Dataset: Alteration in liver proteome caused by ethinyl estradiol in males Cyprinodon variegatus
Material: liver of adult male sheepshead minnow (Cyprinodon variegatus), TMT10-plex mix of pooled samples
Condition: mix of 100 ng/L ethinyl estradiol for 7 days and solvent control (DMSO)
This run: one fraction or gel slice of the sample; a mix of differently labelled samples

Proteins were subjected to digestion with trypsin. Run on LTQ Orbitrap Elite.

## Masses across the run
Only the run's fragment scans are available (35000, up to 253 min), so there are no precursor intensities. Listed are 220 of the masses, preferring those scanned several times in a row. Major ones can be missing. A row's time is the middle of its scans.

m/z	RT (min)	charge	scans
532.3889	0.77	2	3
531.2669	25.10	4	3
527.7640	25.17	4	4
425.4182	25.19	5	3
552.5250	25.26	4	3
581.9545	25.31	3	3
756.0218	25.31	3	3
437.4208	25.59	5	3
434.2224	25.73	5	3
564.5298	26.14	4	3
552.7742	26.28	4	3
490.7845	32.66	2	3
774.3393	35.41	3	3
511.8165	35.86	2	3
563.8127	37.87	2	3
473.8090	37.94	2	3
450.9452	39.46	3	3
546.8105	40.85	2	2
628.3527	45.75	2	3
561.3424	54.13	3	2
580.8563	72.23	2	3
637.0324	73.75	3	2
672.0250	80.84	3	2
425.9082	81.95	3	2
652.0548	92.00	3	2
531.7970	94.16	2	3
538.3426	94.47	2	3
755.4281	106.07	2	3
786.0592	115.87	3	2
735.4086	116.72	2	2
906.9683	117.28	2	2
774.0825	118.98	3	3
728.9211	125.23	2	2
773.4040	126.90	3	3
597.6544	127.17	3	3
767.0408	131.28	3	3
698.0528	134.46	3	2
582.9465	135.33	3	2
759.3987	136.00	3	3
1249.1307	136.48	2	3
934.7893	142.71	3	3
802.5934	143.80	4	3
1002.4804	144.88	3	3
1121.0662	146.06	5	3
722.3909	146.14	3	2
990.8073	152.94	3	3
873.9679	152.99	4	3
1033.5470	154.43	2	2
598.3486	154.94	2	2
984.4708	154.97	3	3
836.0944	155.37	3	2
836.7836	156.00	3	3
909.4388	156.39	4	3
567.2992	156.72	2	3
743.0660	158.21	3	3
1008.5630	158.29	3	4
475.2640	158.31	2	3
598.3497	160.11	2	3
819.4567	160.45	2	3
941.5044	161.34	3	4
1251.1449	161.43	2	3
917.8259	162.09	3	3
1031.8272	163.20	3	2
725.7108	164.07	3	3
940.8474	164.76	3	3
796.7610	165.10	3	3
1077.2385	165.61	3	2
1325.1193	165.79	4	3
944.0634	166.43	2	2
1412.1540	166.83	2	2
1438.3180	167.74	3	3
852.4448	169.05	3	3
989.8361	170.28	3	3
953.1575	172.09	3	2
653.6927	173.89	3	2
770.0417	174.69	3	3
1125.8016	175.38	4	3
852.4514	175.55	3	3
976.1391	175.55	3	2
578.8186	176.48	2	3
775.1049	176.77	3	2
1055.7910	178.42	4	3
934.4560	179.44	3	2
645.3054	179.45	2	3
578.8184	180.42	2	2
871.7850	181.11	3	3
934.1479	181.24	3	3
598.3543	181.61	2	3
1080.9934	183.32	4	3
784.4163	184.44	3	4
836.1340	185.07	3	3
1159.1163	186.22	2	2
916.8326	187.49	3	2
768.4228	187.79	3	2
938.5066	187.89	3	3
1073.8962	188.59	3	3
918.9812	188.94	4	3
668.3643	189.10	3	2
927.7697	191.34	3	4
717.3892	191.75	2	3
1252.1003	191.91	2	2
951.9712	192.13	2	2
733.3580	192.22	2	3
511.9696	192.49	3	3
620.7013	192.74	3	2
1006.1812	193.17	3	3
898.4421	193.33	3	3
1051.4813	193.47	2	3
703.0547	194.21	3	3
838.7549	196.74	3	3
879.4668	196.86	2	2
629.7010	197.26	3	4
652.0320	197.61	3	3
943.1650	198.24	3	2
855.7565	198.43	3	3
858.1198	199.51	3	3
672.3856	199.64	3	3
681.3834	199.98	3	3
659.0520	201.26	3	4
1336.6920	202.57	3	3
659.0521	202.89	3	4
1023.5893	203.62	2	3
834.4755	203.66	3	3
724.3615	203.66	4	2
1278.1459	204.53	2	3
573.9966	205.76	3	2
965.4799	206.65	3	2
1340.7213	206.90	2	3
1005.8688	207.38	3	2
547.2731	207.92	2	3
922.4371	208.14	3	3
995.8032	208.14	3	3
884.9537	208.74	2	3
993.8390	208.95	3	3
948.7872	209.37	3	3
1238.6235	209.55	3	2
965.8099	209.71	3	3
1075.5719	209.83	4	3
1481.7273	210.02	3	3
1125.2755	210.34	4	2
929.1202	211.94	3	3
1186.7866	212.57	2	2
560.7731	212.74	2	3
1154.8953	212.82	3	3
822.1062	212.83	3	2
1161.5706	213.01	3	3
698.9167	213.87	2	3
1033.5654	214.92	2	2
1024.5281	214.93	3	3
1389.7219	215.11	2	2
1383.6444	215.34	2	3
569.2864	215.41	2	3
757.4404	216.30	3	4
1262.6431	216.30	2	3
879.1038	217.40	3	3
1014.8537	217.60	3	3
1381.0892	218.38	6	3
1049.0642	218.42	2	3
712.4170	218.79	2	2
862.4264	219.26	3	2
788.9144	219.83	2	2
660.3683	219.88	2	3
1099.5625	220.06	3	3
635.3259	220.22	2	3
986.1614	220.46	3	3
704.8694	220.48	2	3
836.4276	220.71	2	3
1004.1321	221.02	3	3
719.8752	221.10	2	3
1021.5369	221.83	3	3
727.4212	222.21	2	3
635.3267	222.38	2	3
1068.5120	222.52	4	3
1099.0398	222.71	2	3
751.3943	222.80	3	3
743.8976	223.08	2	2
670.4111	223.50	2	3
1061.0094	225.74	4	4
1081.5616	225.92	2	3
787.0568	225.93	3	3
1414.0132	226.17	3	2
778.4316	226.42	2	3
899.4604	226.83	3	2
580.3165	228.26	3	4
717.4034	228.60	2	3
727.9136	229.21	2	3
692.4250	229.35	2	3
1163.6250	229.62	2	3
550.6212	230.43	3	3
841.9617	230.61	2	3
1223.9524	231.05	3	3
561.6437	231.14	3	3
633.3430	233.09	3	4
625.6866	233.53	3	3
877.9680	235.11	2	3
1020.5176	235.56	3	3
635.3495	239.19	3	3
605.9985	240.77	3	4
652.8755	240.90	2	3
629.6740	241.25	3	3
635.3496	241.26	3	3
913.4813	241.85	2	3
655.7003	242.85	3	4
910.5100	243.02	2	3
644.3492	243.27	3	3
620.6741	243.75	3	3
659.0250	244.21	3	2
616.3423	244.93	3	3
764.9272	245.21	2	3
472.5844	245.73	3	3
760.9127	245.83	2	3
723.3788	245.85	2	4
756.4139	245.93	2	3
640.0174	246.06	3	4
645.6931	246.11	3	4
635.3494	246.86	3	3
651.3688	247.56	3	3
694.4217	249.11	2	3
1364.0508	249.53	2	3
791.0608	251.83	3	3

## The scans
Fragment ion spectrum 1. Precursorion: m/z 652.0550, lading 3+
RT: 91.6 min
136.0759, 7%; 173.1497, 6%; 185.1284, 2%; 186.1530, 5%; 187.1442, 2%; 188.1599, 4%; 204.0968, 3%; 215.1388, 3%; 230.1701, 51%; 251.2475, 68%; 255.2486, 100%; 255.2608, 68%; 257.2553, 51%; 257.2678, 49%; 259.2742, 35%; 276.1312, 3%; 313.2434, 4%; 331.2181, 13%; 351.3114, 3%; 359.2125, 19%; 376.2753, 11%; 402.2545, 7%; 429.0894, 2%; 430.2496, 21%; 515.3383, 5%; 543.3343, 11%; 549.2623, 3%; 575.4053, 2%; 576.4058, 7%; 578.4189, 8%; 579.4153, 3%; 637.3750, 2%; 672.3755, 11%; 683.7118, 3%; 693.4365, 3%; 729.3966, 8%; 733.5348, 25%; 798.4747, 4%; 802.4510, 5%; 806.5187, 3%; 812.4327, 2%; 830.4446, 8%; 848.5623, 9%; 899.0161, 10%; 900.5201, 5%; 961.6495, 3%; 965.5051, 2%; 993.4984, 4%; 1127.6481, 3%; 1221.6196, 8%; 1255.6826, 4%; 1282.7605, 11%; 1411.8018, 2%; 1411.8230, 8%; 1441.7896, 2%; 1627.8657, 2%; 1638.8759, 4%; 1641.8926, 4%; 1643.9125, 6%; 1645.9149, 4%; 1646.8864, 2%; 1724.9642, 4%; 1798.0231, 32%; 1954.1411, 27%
Candidate peptides:
  (+229.16)-EAIEGTYIDK(+229.16)K(+229.16), 99%
Annotated peaks: cleaved tag = 230.1701; parent = 1954.1411; y2 = 733.5348; b2 = 430.2496; b1 = 359.2125; a1 = 331.2181; b3 = 543.3343; y1 = 376.2753; b4 = 672.3755; y3 = 848.5623; b9 = 1221.6196; b5 = 729.3966; b6 = 830.4446; y8 = 1411.8230; imm Y = 136.0759; a2 = 402.2545; a6 = 802.4510; a3 = 515.3383; y10^2 = 798.4747; y4 = 961.6495; b6-18 = 812.4327

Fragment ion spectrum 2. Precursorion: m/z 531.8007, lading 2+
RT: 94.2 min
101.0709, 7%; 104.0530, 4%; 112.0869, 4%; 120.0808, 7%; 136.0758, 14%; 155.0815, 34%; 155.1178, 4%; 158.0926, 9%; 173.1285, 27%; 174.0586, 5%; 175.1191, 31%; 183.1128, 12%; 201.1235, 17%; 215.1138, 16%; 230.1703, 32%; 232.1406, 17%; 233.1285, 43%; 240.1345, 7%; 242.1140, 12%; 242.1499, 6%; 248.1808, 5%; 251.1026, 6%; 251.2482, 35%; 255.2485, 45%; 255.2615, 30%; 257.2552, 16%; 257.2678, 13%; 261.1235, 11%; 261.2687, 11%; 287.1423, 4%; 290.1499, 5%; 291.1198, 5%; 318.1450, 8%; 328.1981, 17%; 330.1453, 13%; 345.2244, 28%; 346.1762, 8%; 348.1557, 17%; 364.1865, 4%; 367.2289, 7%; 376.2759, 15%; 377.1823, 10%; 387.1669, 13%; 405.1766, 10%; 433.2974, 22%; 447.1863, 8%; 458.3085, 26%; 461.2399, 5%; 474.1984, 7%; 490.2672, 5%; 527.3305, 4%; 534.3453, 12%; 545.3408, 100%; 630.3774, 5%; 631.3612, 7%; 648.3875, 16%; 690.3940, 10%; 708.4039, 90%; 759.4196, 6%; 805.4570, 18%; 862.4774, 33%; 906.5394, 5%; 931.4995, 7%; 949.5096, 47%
Candidate peptides:
  LSGPYSIIGR, 99%
Annotated peaks: y5 = 545.3408; y6 = 708.4039; y9 = 949.5096; int(PY-28) = 233.1285; int(GP) = 155.0815; y8 = 862.4774; y1 = 175.1191; y3 = 345.2244; a2 = 173.1285; y4 = 458.3085; y7 = 805.4570; y2 = 232.1406; b2 = 201.1235; int(PYS) = 348.1557; y3-17 = 328.1981; y2-17 = 215.1138; imm Y = 136.0758; int(PYS-18) = 330.1453; b2-18 = 183.1128; int(SGP) = 242.1140; int(PY) = 261.1235; int(SGPY) = 405.1766; y6-18 = 690.3940; y1-17 = 158.0926; int(YSI-18) = 346.1762; int(GPY) = 318.1450; y9-18 = 931.4995; b3-18 = 240.1345; int(YS) = 251.1026; int(PYSI) = 461.2399; imm R-17 = 112.0869; int(YSI) = 364.1865; y5-18 = 527.3305

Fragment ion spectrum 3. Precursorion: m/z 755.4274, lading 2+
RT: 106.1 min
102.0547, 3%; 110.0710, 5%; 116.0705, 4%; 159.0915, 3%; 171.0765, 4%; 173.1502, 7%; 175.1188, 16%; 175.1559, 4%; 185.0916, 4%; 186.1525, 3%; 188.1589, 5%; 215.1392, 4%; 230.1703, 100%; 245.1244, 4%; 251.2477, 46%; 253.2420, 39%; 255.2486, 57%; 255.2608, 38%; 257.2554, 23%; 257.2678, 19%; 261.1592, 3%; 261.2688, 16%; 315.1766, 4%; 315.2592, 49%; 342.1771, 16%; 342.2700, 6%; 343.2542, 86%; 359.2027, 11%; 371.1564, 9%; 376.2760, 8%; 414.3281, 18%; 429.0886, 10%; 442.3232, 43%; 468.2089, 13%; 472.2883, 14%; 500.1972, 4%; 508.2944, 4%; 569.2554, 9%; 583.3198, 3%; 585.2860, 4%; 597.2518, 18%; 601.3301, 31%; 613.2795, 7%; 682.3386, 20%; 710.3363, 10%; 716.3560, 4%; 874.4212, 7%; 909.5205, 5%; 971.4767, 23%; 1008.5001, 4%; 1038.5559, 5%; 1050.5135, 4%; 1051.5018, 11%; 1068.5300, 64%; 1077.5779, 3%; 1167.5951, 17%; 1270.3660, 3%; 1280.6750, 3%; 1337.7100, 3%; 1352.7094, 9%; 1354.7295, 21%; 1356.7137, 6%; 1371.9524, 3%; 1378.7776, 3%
Candidate peptides:
  (+229.16)-LVPPTGDELPSR, 99%
Annotated peaks: cleaved tag = 230.1703; b1 = 343.2542; y10 = 1068.5300; a1 = 315.2592; b2 = 442.3232; y5 = 601.3301; y9 = 971.4767; a2 = 414.3281; int(PPTGDE) = 597.2518; y11 = 1167.5951; y3-17 = 342.1771; y1 = 175.1188; y4 = 472.2883; int(PPTGD) = 468.2089; y10-17 = 1051.5018; y3 = 359.2027; int(PTGD) = 371.1564; y8 = 874.4212; int(PTGDEL) = 613.2795; b7 = 909.5205; b8 = 1038.5559; y2-17 = 245.1244; y10-18 = 1050.5135; int(PS) = 185.0916; int(PTGDE) = 500.1972; y6 = 716.3560; y5-18 = 583.3198; imm E = 102.0547

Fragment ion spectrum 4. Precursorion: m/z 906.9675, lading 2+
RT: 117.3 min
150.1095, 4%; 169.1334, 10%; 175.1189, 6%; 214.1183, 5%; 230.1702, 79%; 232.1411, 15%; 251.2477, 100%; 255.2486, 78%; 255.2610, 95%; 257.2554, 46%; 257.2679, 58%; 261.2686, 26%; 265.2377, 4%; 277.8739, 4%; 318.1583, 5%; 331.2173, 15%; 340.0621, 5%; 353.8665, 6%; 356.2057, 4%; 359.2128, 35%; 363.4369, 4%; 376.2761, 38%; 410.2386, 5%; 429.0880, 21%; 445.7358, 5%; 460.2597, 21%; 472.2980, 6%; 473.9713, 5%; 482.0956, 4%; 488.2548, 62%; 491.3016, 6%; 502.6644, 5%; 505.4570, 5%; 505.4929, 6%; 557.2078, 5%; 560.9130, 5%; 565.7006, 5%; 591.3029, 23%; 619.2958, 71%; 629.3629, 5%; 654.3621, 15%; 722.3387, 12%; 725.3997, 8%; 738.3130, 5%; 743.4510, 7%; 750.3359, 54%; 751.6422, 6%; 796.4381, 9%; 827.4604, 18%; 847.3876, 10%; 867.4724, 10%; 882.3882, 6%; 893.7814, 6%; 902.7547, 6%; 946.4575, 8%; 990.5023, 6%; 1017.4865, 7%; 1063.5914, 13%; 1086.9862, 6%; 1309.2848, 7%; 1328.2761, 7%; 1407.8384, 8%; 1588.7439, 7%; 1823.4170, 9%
Candidate peptides:
  (+229.16)-EEMMPVAAAYDK(+229.16), 99%
Annotated peaks: cleaved tag = 230.1702; b3 = 619.2958; b2 = 488.2548; b4 = 750.3359; y1 = 376.2761; b1 = 359.2128; a3 = 591.3029; a2 = 460.2597; a1 = 331.2173; y3 = 654.3621; y8 = 1063.5914; a4 = 722.3387; y6 = 867.4724; b5 = 847.3876; y5 = 796.4381; b6 = 946.4575; y4 = 725.3997; b7 = 1017.4865; y2 = 491.3016; int(PVAAA) = 410.2386; int(AAA) = 214.1183

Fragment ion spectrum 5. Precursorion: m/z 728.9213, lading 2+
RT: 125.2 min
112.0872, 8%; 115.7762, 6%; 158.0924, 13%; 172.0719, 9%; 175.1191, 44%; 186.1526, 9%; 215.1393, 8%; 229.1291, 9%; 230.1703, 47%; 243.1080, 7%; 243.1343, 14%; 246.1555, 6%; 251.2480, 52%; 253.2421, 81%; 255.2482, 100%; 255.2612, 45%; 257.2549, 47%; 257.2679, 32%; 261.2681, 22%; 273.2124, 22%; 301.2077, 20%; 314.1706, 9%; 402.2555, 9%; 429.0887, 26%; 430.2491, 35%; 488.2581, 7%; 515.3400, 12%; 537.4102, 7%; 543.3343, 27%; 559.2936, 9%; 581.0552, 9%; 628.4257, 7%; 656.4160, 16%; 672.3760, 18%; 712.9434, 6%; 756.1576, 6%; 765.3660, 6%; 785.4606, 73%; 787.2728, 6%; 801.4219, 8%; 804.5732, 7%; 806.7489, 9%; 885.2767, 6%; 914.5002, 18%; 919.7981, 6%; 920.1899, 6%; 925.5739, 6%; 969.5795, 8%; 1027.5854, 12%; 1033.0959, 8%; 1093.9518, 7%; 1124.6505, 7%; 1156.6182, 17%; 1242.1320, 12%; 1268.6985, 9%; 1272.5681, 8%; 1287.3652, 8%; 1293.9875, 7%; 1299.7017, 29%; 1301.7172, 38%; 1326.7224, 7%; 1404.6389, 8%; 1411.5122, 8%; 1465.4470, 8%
Candidate peptides:
  (+229.16)-AEILELAGNAAR, 99%
Annotated peaks: b5 = 785.4606; cleaved tag = 230.1703; y1 = 175.1191; b2 = 430.2491; b3 = 543.3343; a1 = 273.2124; b1 = 301.2077; y9 = 914.5002; y7 = 672.3760; y11 = 1156.6182; b4 = 656.4160; y1-17 = 158.0924; y10 = 1027.5854; a3 = 515.3400; y6 = 559.2936; a2 = 402.2555; int(ELA) = 314.1706; y2-17 = 229.1291; b7 = 969.5795; y8 = 801.4219; imm R-17 = 112.0872; a4 = 628.4257; int(AGN) = 243.1080; y5 = 488.2581; y2 = 246.1555

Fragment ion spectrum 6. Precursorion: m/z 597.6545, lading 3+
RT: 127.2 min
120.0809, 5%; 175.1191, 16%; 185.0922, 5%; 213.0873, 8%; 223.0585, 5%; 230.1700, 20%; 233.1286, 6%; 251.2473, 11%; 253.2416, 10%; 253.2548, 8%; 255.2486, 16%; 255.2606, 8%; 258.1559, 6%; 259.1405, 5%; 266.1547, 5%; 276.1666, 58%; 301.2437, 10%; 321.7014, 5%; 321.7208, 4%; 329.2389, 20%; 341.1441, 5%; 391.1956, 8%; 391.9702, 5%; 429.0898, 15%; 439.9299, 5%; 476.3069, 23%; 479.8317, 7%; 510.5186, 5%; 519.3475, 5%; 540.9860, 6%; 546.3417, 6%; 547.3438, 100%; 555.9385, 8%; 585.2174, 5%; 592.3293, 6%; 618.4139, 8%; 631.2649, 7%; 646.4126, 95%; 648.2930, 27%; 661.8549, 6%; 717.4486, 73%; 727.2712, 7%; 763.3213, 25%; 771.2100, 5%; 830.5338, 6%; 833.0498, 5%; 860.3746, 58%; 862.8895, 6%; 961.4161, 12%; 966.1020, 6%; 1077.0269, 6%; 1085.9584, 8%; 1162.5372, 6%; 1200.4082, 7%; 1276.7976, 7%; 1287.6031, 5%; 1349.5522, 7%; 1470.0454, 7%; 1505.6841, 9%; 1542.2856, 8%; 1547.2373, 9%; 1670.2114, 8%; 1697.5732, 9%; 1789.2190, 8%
Candidate peptides:
  (+229.16)-VFAVAITPDQEDTR, 99%
Annotated peaks: b3 = 547.3438; b4 = 646.4126; b5 = 717.4486; y7 = 860.3746; y2 = 276.1666; y5 = 648.2930; y6 = 763.3213; b2 = 476.3069; b1 = 329.2389; cleaved tag = 230.1700; y1 = 175.1191; y8 = 961.4161; a1 = 301.2437; int(PD) = 213.0873; y3 = 391.1956; a4 = 618.4139; y5-17 = 631.2649; y2-18 = 258.1559; b6 = 830.5338; int(PD-28) = 185.0922; int(PDQ) = 341.1441; y2-17 = 259.1405; imm F = 120.0809; a3 = 519.3475; int(PDQED) = 585.2174

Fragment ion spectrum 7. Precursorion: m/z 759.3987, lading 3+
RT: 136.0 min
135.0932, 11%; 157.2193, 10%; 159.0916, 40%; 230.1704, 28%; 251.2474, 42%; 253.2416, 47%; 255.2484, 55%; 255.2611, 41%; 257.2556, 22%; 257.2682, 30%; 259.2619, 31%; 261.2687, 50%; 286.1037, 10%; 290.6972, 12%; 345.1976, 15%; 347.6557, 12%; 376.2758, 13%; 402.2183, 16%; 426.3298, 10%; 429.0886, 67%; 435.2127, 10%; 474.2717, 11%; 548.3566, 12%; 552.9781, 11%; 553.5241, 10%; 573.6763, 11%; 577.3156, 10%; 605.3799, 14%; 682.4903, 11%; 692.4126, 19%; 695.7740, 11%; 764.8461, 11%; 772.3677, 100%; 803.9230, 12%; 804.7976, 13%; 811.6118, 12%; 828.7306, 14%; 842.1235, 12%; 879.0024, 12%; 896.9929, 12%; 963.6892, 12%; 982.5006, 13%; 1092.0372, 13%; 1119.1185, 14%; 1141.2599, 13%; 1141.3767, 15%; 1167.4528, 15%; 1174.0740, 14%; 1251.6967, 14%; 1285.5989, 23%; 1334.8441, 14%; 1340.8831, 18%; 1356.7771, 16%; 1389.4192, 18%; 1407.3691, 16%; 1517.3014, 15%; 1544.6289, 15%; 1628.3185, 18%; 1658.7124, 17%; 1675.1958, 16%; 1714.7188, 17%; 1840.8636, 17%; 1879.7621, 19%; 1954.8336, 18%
Candidate peptides:
  (+229.16)-DGPASDPITSDIWSGTAK(+229.16), 99%
Annotated peaks: b6 = 772.3677; imm W = 159.0916; cleaved tag = 230.1704; b11 = 1285.5989; y5 = 692.4126; b2 = 402.2183; b1 = 345.1976; y4 = 605.3799; b8 = 982.5006; y1 = 376.2758; y3 = 548.3566

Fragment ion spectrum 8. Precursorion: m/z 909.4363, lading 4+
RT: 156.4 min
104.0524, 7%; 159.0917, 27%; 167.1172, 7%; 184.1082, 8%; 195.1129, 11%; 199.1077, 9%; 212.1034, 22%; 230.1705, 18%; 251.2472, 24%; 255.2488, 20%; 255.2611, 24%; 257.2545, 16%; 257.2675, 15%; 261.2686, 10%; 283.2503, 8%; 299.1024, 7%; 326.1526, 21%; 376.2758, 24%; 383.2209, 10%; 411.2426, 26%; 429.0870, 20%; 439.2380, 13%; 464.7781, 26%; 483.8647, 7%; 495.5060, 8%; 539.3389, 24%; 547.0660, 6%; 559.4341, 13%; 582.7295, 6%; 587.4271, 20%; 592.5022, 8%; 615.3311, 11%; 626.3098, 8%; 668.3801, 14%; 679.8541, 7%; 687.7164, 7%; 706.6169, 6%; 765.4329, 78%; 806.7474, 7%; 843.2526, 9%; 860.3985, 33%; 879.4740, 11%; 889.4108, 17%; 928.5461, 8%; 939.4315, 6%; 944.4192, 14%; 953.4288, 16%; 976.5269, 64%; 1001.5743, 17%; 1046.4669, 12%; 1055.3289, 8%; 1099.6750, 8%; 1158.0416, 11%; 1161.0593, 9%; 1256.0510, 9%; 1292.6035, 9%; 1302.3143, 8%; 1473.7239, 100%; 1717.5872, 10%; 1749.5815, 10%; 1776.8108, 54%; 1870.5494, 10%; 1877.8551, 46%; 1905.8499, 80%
Candidate peptides:
  (+229.16)-K(+229.16)PEDWDEDMDGEWEPPMIPNPEYK(+229.16), 99%
Annotated peaks: b8 = 1473.7239; b12 = 1905.8499; y4 = 765.4329; y6 = 976.5269; b11 = 1776.8108; a12 = 1877.8551; b10^2 = 860.3985; imm W = 159.0917; b4^2 = 464.7781; y2 = 539.3389; y1 = 376.2758; int(PN) = 212.1034; int(PPM) = 326.1526; b1 = 587.4271; cleaved tag = 230.1705; b12^2 = 953.4288; b12-18^2 = 944.4192; y3 = 668.3801; int(PPMI) = 439.2380; a1 = 559.4341; b13^2 = 1046.4669; y5 = 879.4740; int(PP) = 195.1129; b6^2 = 615.3311; y4^2 = 383.2209; int(PN-28) = 184.1082; b4 = 928.5461; imm M = 104.0524; b7^2 = 679.8541; int(PP-28) = 167.1172

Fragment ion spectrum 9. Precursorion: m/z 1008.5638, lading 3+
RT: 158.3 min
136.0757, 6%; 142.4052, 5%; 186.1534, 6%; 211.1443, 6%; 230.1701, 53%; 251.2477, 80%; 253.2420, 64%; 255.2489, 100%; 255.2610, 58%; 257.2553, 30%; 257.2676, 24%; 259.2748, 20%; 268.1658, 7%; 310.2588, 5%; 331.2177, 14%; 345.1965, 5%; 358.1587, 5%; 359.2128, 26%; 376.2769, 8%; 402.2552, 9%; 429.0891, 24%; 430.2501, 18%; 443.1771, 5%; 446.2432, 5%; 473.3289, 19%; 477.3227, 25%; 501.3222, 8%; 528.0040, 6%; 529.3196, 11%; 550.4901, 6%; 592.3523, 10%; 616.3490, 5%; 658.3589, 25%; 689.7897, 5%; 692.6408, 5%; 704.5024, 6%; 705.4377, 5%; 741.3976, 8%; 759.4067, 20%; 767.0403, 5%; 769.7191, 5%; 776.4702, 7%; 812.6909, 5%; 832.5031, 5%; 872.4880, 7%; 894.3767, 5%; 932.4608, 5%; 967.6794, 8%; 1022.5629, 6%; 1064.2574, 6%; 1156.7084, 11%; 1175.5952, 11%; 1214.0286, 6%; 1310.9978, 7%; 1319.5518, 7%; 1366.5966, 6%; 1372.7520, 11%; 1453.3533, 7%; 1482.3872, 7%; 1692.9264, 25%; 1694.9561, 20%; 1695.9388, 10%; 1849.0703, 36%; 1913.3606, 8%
Candidate peptides:
  (+229.16)-EAVETITSDPLYYRPVAIALDTK(+229.16), 99%
Annotated peaks: cleaved tag = 230.1701; y14 = 1849.0703; b1 = 359.2128; b4 = 658.3589; y2 = 477.3227; b5 = 759.4067; b2 = 430.2501; a1 = 331.2177; b3 = 529.3196; b9 = 1175.5952; y9 = 1156.7084; y3 = 592.3523; a2 = 402.2552; b5-18 = 741.3976; a3 = 501.3222; y1 = 376.2769; b6 = 872.4880; int(PVA) = 268.1658; y5 = 776.4702; imm Y = 136.0757; y4 = 705.4377

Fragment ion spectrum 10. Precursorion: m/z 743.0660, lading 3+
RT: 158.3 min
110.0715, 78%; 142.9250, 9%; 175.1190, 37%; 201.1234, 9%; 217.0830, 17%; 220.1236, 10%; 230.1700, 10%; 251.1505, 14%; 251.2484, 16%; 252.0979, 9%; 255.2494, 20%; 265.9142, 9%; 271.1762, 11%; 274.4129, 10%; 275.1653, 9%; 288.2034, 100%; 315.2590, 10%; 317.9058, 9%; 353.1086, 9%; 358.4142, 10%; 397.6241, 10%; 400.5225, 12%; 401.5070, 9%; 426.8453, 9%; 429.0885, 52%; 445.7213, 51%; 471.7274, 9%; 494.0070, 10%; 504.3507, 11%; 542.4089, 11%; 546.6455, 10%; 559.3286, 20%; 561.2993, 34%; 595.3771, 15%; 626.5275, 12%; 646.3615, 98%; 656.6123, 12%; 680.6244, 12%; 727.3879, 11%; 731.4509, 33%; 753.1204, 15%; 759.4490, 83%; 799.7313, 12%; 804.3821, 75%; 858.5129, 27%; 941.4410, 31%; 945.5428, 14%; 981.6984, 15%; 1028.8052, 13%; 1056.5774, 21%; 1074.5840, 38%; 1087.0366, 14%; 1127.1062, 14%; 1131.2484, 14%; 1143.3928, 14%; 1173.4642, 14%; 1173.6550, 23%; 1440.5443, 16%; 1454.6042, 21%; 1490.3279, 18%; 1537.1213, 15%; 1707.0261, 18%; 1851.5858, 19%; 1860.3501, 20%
Candidate peptides:
  (+229.16)-LTDSIVSEVLHGADGTDIR, 99%
Annotated peaks: y2 = 288.2034; b4 = 646.3615; b5 = 759.4490; imm H = 110.0715; y8 = 804.3821; b8 = 1074.5840; y1 = 175.1190; y5 = 561.2993; a5 = 731.4509; y9 = 941.4410; b6 = 858.5129; b9 = 1173.6550; b8-18 = 1056.5774; b3 = 559.3286; int(TD) = 217.0830; b7 = 945.5428; int(LH) = 251.1505; y2-17 = 271.1762; cleaved tag = 230.1700; a1 = 315.2590; int(SI) = 201.1234

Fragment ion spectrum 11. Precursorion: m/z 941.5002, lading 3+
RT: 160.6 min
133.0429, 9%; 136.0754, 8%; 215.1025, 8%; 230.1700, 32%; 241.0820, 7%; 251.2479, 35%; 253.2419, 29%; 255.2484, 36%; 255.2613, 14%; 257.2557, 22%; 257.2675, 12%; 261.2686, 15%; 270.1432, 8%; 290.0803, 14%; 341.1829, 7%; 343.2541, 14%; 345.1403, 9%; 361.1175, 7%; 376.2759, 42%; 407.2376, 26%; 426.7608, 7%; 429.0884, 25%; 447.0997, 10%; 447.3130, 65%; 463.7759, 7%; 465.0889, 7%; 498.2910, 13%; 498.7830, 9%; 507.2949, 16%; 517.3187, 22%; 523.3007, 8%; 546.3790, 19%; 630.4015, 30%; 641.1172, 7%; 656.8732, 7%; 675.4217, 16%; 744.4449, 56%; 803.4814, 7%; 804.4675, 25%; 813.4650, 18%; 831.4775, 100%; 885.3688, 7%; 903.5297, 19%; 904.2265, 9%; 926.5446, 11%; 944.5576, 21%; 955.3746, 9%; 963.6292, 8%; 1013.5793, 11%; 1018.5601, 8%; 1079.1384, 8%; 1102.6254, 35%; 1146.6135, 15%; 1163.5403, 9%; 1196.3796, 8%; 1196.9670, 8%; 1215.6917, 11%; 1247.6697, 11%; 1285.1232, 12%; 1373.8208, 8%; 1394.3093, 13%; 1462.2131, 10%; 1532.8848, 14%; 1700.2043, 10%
Candidate peptides:
  (+229.16)-ISSINSISALC(+57.02)EATGADVEEVAK(+229.16), 99%
Annotated peaks: b6 = 831.4775; y2 = 447.3130; b5 = 744.4449; y1 = 376.2759; b9 = 1102.6254; cleaved tag = 230.1700; b4 = 630.4015; y5 = 804.4675; b3 = 517.3187; b7 = 944.5576; y3 = 546.3790; y6 = 903.5297; b6-18 = 813.4650; y4 = 675.4217; y9 = 1146.6135; b1 = 343.2541; int(C(+57.02)E) = 290.0803; b7-18 = 926.5446; b8-18 = 1013.5793; y10 = 1247.6697; imm C(cam) = 133.0429; int(TGAD) = 345.1403; y7 = 1018.5601; int(DV) = 215.1025; int(C(+57.02)EA) = 361.1175; a6 = 803.4814

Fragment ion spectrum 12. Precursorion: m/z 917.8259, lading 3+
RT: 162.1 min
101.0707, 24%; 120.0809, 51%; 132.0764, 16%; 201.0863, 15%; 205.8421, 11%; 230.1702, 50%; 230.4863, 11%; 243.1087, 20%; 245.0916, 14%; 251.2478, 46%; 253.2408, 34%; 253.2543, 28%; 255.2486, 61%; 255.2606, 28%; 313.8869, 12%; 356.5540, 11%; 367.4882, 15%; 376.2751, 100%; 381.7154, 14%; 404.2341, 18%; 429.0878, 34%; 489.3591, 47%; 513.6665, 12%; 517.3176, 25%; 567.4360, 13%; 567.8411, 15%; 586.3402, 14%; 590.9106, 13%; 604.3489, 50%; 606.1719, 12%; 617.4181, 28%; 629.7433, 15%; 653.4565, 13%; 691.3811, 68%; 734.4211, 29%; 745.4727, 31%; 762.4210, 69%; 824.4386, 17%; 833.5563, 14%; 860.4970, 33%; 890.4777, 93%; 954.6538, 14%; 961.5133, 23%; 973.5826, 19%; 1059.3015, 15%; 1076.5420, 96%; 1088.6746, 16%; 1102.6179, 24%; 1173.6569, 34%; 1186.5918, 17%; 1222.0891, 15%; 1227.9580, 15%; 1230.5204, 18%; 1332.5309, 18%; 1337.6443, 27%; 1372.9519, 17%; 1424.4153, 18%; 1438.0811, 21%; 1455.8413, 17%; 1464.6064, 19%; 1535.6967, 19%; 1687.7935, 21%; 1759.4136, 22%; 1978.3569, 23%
Candidate peptides:
  (+229.16)-SSLSSAQADFNQLAELDQQIK(+229.16), 99%
Annotated peaks: y1 = 376.2751; b9 = 1076.5420; b7 = 890.4777; b6 = 762.4210; b5 = 691.3811; imm F = 120.0809; cleaved tag = 230.1702; b4 = 604.3489; y2 = 489.3591; y8 = 1173.6569; y5 = 860.4970; y4 = 745.4727; a6 = 734.4211; y3 = 617.4181; b11 = 1337.6443; b3 = 517.3176; imm Q = 101.0707; y7 = 1102.6179; b8 = 961.5133; int(NQ) = 243.1087; y6 = 973.5826; b2 = 404.2341; int(AE) = 201.0863; b4-18 = 586.3402

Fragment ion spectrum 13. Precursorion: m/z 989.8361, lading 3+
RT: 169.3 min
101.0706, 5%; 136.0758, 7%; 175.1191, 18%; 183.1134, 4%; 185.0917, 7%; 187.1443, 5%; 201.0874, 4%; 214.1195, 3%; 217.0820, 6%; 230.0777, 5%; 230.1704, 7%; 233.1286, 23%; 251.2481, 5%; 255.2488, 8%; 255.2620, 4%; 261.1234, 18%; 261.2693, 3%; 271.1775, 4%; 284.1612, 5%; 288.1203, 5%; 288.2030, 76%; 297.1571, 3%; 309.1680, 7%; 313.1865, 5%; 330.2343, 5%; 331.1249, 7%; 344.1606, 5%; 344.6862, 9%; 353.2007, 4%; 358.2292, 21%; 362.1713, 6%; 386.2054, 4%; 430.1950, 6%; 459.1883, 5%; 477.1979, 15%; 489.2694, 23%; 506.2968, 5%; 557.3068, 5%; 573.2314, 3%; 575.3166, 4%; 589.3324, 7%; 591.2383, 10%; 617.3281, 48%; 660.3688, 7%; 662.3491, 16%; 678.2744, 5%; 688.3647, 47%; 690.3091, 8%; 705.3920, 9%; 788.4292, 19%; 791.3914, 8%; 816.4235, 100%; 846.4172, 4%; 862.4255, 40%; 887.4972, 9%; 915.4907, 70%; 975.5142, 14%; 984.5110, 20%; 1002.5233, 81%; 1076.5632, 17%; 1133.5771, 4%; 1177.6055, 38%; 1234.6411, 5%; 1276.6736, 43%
Candidate peptides:
  (+229.16)-QMQAQVSPYTDNVVTTIAESTADLR, 99%
Annotated peaks: b5 = 816.4235; b7 = 1002.5233; y2 = 288.2030; b6 = 915.4907; b3 = 617.3281; b4 = 688.3647; y12 = 1276.6736; y8 = 862.4255; y11 = 1177.6055; int(PY-28) = 233.1286; b2 = 489.2694; b1 = 358.2292; b7-18 = 984.5110; a5 = 788.4292; y1 = 175.1191; int(PY) = 261.1234; y10 = 1076.5632; y6 = 662.3491; int(PYTD) = 477.1979; y9 = 975.5142; int(PYTDN) = 591.2383; a6 = 887.4972; y7 = 791.3914; int(PYTDNV) = 690.3091; cleaved tag = 230.1704; a4 = 660.3688; imm Y = 136.0758; a3 = 589.3324; int(TDN) = 331.1249; int(SP) = 185.0917; int(PYT) = 362.1713; int(TDNV) = 430.1950; int(TD) = 217.0820; int(PYT-18) = 344.1606; a1 = 330.2343; y5-18 = 557.3068; imm Q = 101.0706; int(NVV) = 313.1865; int(DN) = 230.0777; int(VSP) = 284.1612; int(AES) = 288.1203; y5 = 575.3166; y2-17 = 271.1775; int(AE) = 201.0874; y3-17 = 386.2054; int(NV) = 214.1195

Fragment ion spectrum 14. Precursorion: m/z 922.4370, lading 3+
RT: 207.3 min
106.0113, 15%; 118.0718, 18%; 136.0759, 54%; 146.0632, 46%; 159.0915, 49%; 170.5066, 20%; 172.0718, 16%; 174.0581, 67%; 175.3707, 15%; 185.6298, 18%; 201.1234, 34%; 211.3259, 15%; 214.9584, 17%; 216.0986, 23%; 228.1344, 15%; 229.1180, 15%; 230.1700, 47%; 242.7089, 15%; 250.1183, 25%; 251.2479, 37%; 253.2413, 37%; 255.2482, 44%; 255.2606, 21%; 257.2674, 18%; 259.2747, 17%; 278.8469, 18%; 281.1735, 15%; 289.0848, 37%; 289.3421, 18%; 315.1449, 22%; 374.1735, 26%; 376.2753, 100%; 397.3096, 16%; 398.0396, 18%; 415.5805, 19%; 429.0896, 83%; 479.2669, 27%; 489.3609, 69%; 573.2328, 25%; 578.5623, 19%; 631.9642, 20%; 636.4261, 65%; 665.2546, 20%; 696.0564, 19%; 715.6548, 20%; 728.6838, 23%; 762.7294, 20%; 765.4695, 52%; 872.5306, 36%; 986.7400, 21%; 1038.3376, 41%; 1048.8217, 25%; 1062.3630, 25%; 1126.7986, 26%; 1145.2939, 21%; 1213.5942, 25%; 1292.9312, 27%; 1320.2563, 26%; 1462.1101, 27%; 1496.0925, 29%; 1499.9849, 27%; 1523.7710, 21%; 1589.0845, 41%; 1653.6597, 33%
Candidate peptides:
  (+42.01)-MDLNGTWQVYSQENYEEFLK(+229.16), 90%
Annotated peaks: y1 = 376.2753; y2 = 489.3609; b1 = 174.0581; y3 = 636.4261; imm Y = 136.0759; y4 = 765.4695; imm W = 159.0915; cleaved tag = 230.1700; a1 = 146.0632; b2 = 289.0848; a3 = 374.1735; b5 = 573.2328

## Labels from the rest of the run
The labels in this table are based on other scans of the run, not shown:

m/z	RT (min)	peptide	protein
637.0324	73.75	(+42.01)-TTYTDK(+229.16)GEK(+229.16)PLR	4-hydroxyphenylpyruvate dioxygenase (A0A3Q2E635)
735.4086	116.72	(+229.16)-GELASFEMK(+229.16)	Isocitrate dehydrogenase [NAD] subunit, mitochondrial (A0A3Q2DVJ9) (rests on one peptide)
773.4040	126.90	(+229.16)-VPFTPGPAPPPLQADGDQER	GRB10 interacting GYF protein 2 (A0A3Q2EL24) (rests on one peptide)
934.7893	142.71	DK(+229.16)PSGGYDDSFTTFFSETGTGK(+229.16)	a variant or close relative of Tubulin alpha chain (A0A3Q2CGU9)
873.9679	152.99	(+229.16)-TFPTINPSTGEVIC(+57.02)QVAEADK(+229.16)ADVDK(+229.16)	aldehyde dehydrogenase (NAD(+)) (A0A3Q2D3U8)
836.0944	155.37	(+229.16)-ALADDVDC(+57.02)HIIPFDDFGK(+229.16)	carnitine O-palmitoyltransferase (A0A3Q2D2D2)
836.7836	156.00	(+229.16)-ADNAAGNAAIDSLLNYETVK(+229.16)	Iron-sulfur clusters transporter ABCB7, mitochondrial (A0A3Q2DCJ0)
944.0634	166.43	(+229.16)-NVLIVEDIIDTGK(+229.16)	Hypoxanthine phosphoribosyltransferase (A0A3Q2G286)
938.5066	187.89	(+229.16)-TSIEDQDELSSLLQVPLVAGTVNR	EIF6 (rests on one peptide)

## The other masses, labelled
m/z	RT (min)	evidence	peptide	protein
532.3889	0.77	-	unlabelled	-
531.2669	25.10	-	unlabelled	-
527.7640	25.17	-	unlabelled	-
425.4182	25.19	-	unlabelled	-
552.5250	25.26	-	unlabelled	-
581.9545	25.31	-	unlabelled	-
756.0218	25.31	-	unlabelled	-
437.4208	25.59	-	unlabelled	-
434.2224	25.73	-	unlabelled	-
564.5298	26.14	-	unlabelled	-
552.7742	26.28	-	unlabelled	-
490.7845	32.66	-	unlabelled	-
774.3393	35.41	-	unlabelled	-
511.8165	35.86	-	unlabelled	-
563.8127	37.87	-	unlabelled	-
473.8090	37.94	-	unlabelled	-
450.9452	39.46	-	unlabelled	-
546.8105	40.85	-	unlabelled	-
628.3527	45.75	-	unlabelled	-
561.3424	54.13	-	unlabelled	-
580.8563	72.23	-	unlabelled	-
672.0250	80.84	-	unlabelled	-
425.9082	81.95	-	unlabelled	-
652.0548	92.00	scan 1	(+229.16)-EAIEGTYIDK(+229.16)K(+229.16)	Small ribosomal subunit protein uS17 (A0A3Q2CZ94)
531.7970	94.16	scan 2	LSGPYSIIGR	Superoxide dismutase [Cu-Zn] (A0A3Q2EED7)
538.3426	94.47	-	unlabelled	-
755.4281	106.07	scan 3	(+229.16)-LVPPTGDELPSR	Aconitase 2, mitochondrial (A0A3Q2FJS2)
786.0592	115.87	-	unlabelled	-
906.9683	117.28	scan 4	(+229.16)-EEMMPVAAAYDK(+229.16)	Acyl-CoA dehydrogenase/oxidase N-terminal domain-containing protein (A0A3Q2EBM9)
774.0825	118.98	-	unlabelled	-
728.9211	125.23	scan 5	(+229.16)-AEILELAGNAAR	Histone H2A (A0A3Q2CXV7)
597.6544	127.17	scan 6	(+229.16)-VFAVAITPDQEDTR	Collagen, type VI, alpha 1 (A0A3Q2E7W9)
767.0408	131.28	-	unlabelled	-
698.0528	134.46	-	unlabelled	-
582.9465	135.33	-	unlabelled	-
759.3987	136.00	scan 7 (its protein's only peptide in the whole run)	(+229.16)-DGPASDPITSDIWSGTAK(+229.16)	Epsin 1a (A0A3Q2FC92) (rests on one peptide)
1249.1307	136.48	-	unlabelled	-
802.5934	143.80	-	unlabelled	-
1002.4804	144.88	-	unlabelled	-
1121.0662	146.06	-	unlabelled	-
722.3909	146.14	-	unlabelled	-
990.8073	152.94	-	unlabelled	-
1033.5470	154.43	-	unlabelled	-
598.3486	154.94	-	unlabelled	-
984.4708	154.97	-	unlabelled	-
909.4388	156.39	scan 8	(+229.16)-K(+229.16)PEDWDEDMDGEWEPPMIPNPEYK(+229.16)	Calreticulin (A0A3Q2G0E5)
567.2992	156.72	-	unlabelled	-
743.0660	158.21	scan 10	(+229.16)-LTDSIVSEVLHGADGTDIR	N-acetyltaurine hydrolase (A0A3Q2EGX4)
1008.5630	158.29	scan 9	(+229.16)-EAVETITSDPLYYRPVAIALDTK(+229.16)	Pyruvate kinase (A0A3Q2CNI3)
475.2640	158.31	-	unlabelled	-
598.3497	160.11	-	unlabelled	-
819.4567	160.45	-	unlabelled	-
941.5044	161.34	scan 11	(+229.16)-ISSINSISALC(+57.02)EATGADVEEVAK(+229.16)	UDP-glucose 6-dehydrogenase (A0A3Q2DVF3)
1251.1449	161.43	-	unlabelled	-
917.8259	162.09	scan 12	(+229.16)-SSLSSAQADFNQLAELDQQIK(+229.16)	EF-hand domain-containing protein (A0A3Q2FM16)
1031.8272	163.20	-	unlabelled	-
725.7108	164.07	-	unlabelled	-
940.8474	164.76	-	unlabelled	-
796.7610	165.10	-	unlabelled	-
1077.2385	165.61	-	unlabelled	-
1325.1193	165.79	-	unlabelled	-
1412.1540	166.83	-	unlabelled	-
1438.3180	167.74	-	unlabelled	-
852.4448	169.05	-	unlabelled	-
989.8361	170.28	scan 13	(+229.16)-QMQAQVSPYTDNVVTTIAESTADLR	Apolipoprotein A-Ib (A0A3Q2D4Y7)
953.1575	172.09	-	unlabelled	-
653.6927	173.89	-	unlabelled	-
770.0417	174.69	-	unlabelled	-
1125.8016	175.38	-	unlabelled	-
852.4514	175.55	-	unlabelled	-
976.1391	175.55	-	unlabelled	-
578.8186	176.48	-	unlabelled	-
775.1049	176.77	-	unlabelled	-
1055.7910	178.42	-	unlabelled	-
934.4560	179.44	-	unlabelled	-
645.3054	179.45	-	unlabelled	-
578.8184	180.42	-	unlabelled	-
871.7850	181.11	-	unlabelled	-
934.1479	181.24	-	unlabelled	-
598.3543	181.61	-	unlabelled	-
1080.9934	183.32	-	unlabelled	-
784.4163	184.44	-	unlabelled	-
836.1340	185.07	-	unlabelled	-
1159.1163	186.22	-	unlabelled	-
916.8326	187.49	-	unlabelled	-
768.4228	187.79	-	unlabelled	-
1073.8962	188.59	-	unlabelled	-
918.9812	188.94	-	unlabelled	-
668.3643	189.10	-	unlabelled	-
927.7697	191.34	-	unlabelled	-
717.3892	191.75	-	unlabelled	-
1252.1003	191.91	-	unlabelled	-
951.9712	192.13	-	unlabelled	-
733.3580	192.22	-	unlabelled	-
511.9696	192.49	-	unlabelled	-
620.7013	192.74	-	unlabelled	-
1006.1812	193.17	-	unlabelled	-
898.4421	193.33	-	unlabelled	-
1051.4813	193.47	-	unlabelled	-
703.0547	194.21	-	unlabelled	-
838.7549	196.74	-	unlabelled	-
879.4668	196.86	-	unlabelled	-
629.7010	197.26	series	likely an ethoxylated polymer, in a series 44.026 Da apart in neutral mass	-
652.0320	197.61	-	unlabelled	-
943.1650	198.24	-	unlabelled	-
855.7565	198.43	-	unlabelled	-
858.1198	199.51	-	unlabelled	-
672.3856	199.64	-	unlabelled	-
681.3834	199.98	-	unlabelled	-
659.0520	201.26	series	likely an ethoxylated polymer, in a series 44.026 Da apart in neutral mass	-
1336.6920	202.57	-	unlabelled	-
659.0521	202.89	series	likely an ethoxylated polymer, in a series 44.026 Da apart in neutral mass	-
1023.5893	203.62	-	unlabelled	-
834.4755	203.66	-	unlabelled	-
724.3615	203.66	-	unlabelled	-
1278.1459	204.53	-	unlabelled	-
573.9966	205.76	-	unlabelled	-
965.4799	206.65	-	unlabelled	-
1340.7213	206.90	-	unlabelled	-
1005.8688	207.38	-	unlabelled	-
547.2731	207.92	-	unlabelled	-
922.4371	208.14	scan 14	(+42.01)-MDLNGTWQVYSQENYEEFLK(+229.16)	Fatty acid-binding protein, liver-type (A0A3Q2GN34)
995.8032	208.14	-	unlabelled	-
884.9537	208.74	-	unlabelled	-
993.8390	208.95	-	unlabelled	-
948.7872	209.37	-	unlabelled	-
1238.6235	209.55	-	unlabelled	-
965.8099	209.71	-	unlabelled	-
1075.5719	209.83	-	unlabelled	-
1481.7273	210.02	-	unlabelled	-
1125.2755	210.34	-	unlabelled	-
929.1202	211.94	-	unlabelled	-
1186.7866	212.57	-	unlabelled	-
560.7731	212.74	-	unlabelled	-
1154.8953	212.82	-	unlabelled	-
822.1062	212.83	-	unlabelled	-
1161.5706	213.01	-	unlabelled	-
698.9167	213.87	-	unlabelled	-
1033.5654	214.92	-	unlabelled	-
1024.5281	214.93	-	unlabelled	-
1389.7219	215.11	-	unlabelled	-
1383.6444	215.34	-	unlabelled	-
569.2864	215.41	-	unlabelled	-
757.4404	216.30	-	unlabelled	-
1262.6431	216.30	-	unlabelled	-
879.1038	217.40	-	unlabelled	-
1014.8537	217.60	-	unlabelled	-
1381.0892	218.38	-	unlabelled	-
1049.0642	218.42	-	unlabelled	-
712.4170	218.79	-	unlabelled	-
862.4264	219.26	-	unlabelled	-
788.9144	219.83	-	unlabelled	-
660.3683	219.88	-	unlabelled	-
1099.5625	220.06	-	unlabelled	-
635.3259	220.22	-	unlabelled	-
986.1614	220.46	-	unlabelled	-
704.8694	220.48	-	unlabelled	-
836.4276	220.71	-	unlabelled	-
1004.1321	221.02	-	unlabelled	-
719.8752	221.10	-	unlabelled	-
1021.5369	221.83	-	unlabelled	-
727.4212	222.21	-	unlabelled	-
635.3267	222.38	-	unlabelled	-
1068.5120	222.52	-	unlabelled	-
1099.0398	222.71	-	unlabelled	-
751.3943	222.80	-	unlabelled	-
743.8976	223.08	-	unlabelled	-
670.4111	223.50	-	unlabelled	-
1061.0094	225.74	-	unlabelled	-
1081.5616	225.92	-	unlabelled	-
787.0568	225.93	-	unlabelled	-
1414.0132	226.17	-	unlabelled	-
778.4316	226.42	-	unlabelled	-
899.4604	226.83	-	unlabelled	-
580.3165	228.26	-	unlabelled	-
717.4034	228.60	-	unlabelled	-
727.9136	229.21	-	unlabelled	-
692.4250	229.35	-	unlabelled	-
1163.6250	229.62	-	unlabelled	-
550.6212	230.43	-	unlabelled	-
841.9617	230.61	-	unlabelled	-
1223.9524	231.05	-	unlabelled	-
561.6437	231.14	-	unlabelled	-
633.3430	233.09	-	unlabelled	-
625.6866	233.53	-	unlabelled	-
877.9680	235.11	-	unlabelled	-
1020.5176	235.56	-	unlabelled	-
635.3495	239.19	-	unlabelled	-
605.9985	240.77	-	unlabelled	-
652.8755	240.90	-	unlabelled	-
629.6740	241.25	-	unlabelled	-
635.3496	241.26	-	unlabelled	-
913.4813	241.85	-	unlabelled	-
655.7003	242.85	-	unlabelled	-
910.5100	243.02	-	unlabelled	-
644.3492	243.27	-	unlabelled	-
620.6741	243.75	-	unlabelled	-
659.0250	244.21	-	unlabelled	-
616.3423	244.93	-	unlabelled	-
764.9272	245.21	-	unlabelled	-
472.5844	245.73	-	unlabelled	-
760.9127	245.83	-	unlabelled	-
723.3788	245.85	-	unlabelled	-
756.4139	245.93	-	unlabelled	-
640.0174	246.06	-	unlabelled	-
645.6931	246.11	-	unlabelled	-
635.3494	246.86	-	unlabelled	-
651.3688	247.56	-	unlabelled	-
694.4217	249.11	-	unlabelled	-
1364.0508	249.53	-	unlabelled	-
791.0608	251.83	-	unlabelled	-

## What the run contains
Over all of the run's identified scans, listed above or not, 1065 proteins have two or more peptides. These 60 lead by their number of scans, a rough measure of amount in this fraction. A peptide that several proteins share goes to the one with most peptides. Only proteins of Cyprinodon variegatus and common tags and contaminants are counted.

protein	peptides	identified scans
Pyruvate carboxylase (A0A3Q2FYH2)	39	67
Fructose-bisphosphate aldolase (A0A3Q2GRH8)	34	63
Fatty acid-binding protein, liver-type (A0A3Q2GN34)	15	62
Glyceraldehyde-3-phosphate dehydrogenase (A0A3Q2G876)	23	48
Apolipoprotein A-Ib (A0A3Q2D4Y7)	22	45
Alpha-1,4 glucan phosphorylase (A0A3Q2CIL7)	22	39
Betaine--homocysteine S-methyltransferase 1-like (A0A3Q2CUE2)	26	36
Keratin 8 (A0A3Q2DAH1)	24	34
Peroxiredoxin-6 (A0A3Q2E494)	17	34
Malate dehydrogenase (A0A3Q2D570)	14	33
Beta-enolase (A0A3Q2D3J9)	21	32
ATP synthase subunit alpha (A0A3Q2G3Z7)	21	30
Vigilin (A0A3Q2GMX5)	20	30
4-hydroxyphenylpyruvate dioxygenase (A0A3Q2E635)	20	30
Glutamate dehydrogenase (A0A3Q2DEG7)	19	29
L-lactate dehydrogenase (A0A3Q2GQM8)	13	29
Complement C3-like (A0A3Q2EAS2)	22	28
Bile salt export pump (A0A3Q2GFL9)	20	28
Fructose-1,6-bisphosphatase 1 (A0A3Q2C6C7)	20	28
Actin gamma 1 (ACTG1, A0A3Q2CCN4)	18	28
Endoplasmic reticulum chaperone BIP (A0A3Q2EDD4)	17	28
Ribosome binding protein 1a (A0A3Q2ECP7)	23	27
Hemoglobin subunit alpha-A (A0A3Q2D3G2)	16	27
Elongation factor 1-alpha (A0A3Q2DBM8)	19	25
adenosylhomocysteinase (A0A3Q2DK66)	16	24
Acyl-coenzyme A oxidase (A0A3Q2D1G6)	15	24
phosphoenolpyruvate carboxykinase (GTP) (A0A3Q2FEZ2)	14	24
Aldehyde oxidase 6 (A0A3Q2DJQ9)	16	23
Protein disulfide-isomerase (A0A3Q2DYC6)	16	23
Isocitrate dehydrogenase [NADP] (A0A3Q2C9H4)	16	23
Keratin, type II cytoskeletal 1 (KRT1, P04264, Homo sapiens), a common contaminant	15	23
Protein disulfide-isomerase (A0A3Q2CL87)	14	23
C-1-tetrahydrofolate synthase, cytoplasmic (A0A3Q2CY29)	18	22
Methylmalonate-semialdehyde/malonate-semialdehyde dehydrogenase [acylating], mitochondrial (A0A3Q2EJU0)	16	22
Multifunctional fusion protein (A0A3Q2EDG7)	15	22
Calreticulin (A0A3Q2G0E5)	14	22
Trypsin (P00761, Sus scrofa), a common contaminant	12	22
Glyoxylate reductase/hydroxypyruvate reductase (A0A3Q2GP95)	11	22
Actinin alpha 4 (A0A3Q2DD20)	12	20
Flavin-containing monooxygenase (A0A3Q2DPN1)	12	20
ATP synthase subunit beta (A0A3Q2CPA7)	11	20
Alanine--glyoxylate aminotransferase 2, mitochondrial (A0A3Q2D6X2)	11	20
Cytochrome P450 1A (A0A3Q2CQH2)	10	20
Endoplasmin (A0A3Q2FP25)	14	19
Medium-chain acyl-CoA ligase ACSF2, mitochondrial (A0A3Q2E2I4)	13	19
Transitional endoplasmic reticulum ATPase (A0A3Q2CVW5)	15	18
Retinol dehydrogenase 7-like (A0A3Q2CP54)	11	18
Spectrin beta chain (A0A3Q2GIH4)	15	17
Aspartate aminotransferase (A0A3Q2FD41)	13	17
Nucleolin (A0A3Q2CX89)	12	17
Transketolase (A0A3Q2CQS2)	12	17
Phosphoglycerate kinase (A0A3Q2CFU7)	12	17
Enoyl-CoA hydratase, mitochondrial (A0A3Q2FGB0)	12	17
alcohol dehydrogenase (NADP(+)) (A0A3Q2DG47)	11	17
Metallothionein (A0A3Q2FS41)	9	17
Fatty acid synthase (A0A3Q2DYF7)	13	16
Keratin, type I cytoskeletal 9 (KRT9, P35527, Homo sapiens), a common contaminant	12	16
Collagen, type I, alpha 1a (A0A3Q2CSU4)	11	16
Dolichyl-diphosphooligosaccharide--protein glycosyltransferase subunit 1 (A0A3Q2GGC5)	11	16
Eukaryotic translation elongation factor 2 (A0A3Q2CGD0)	10	16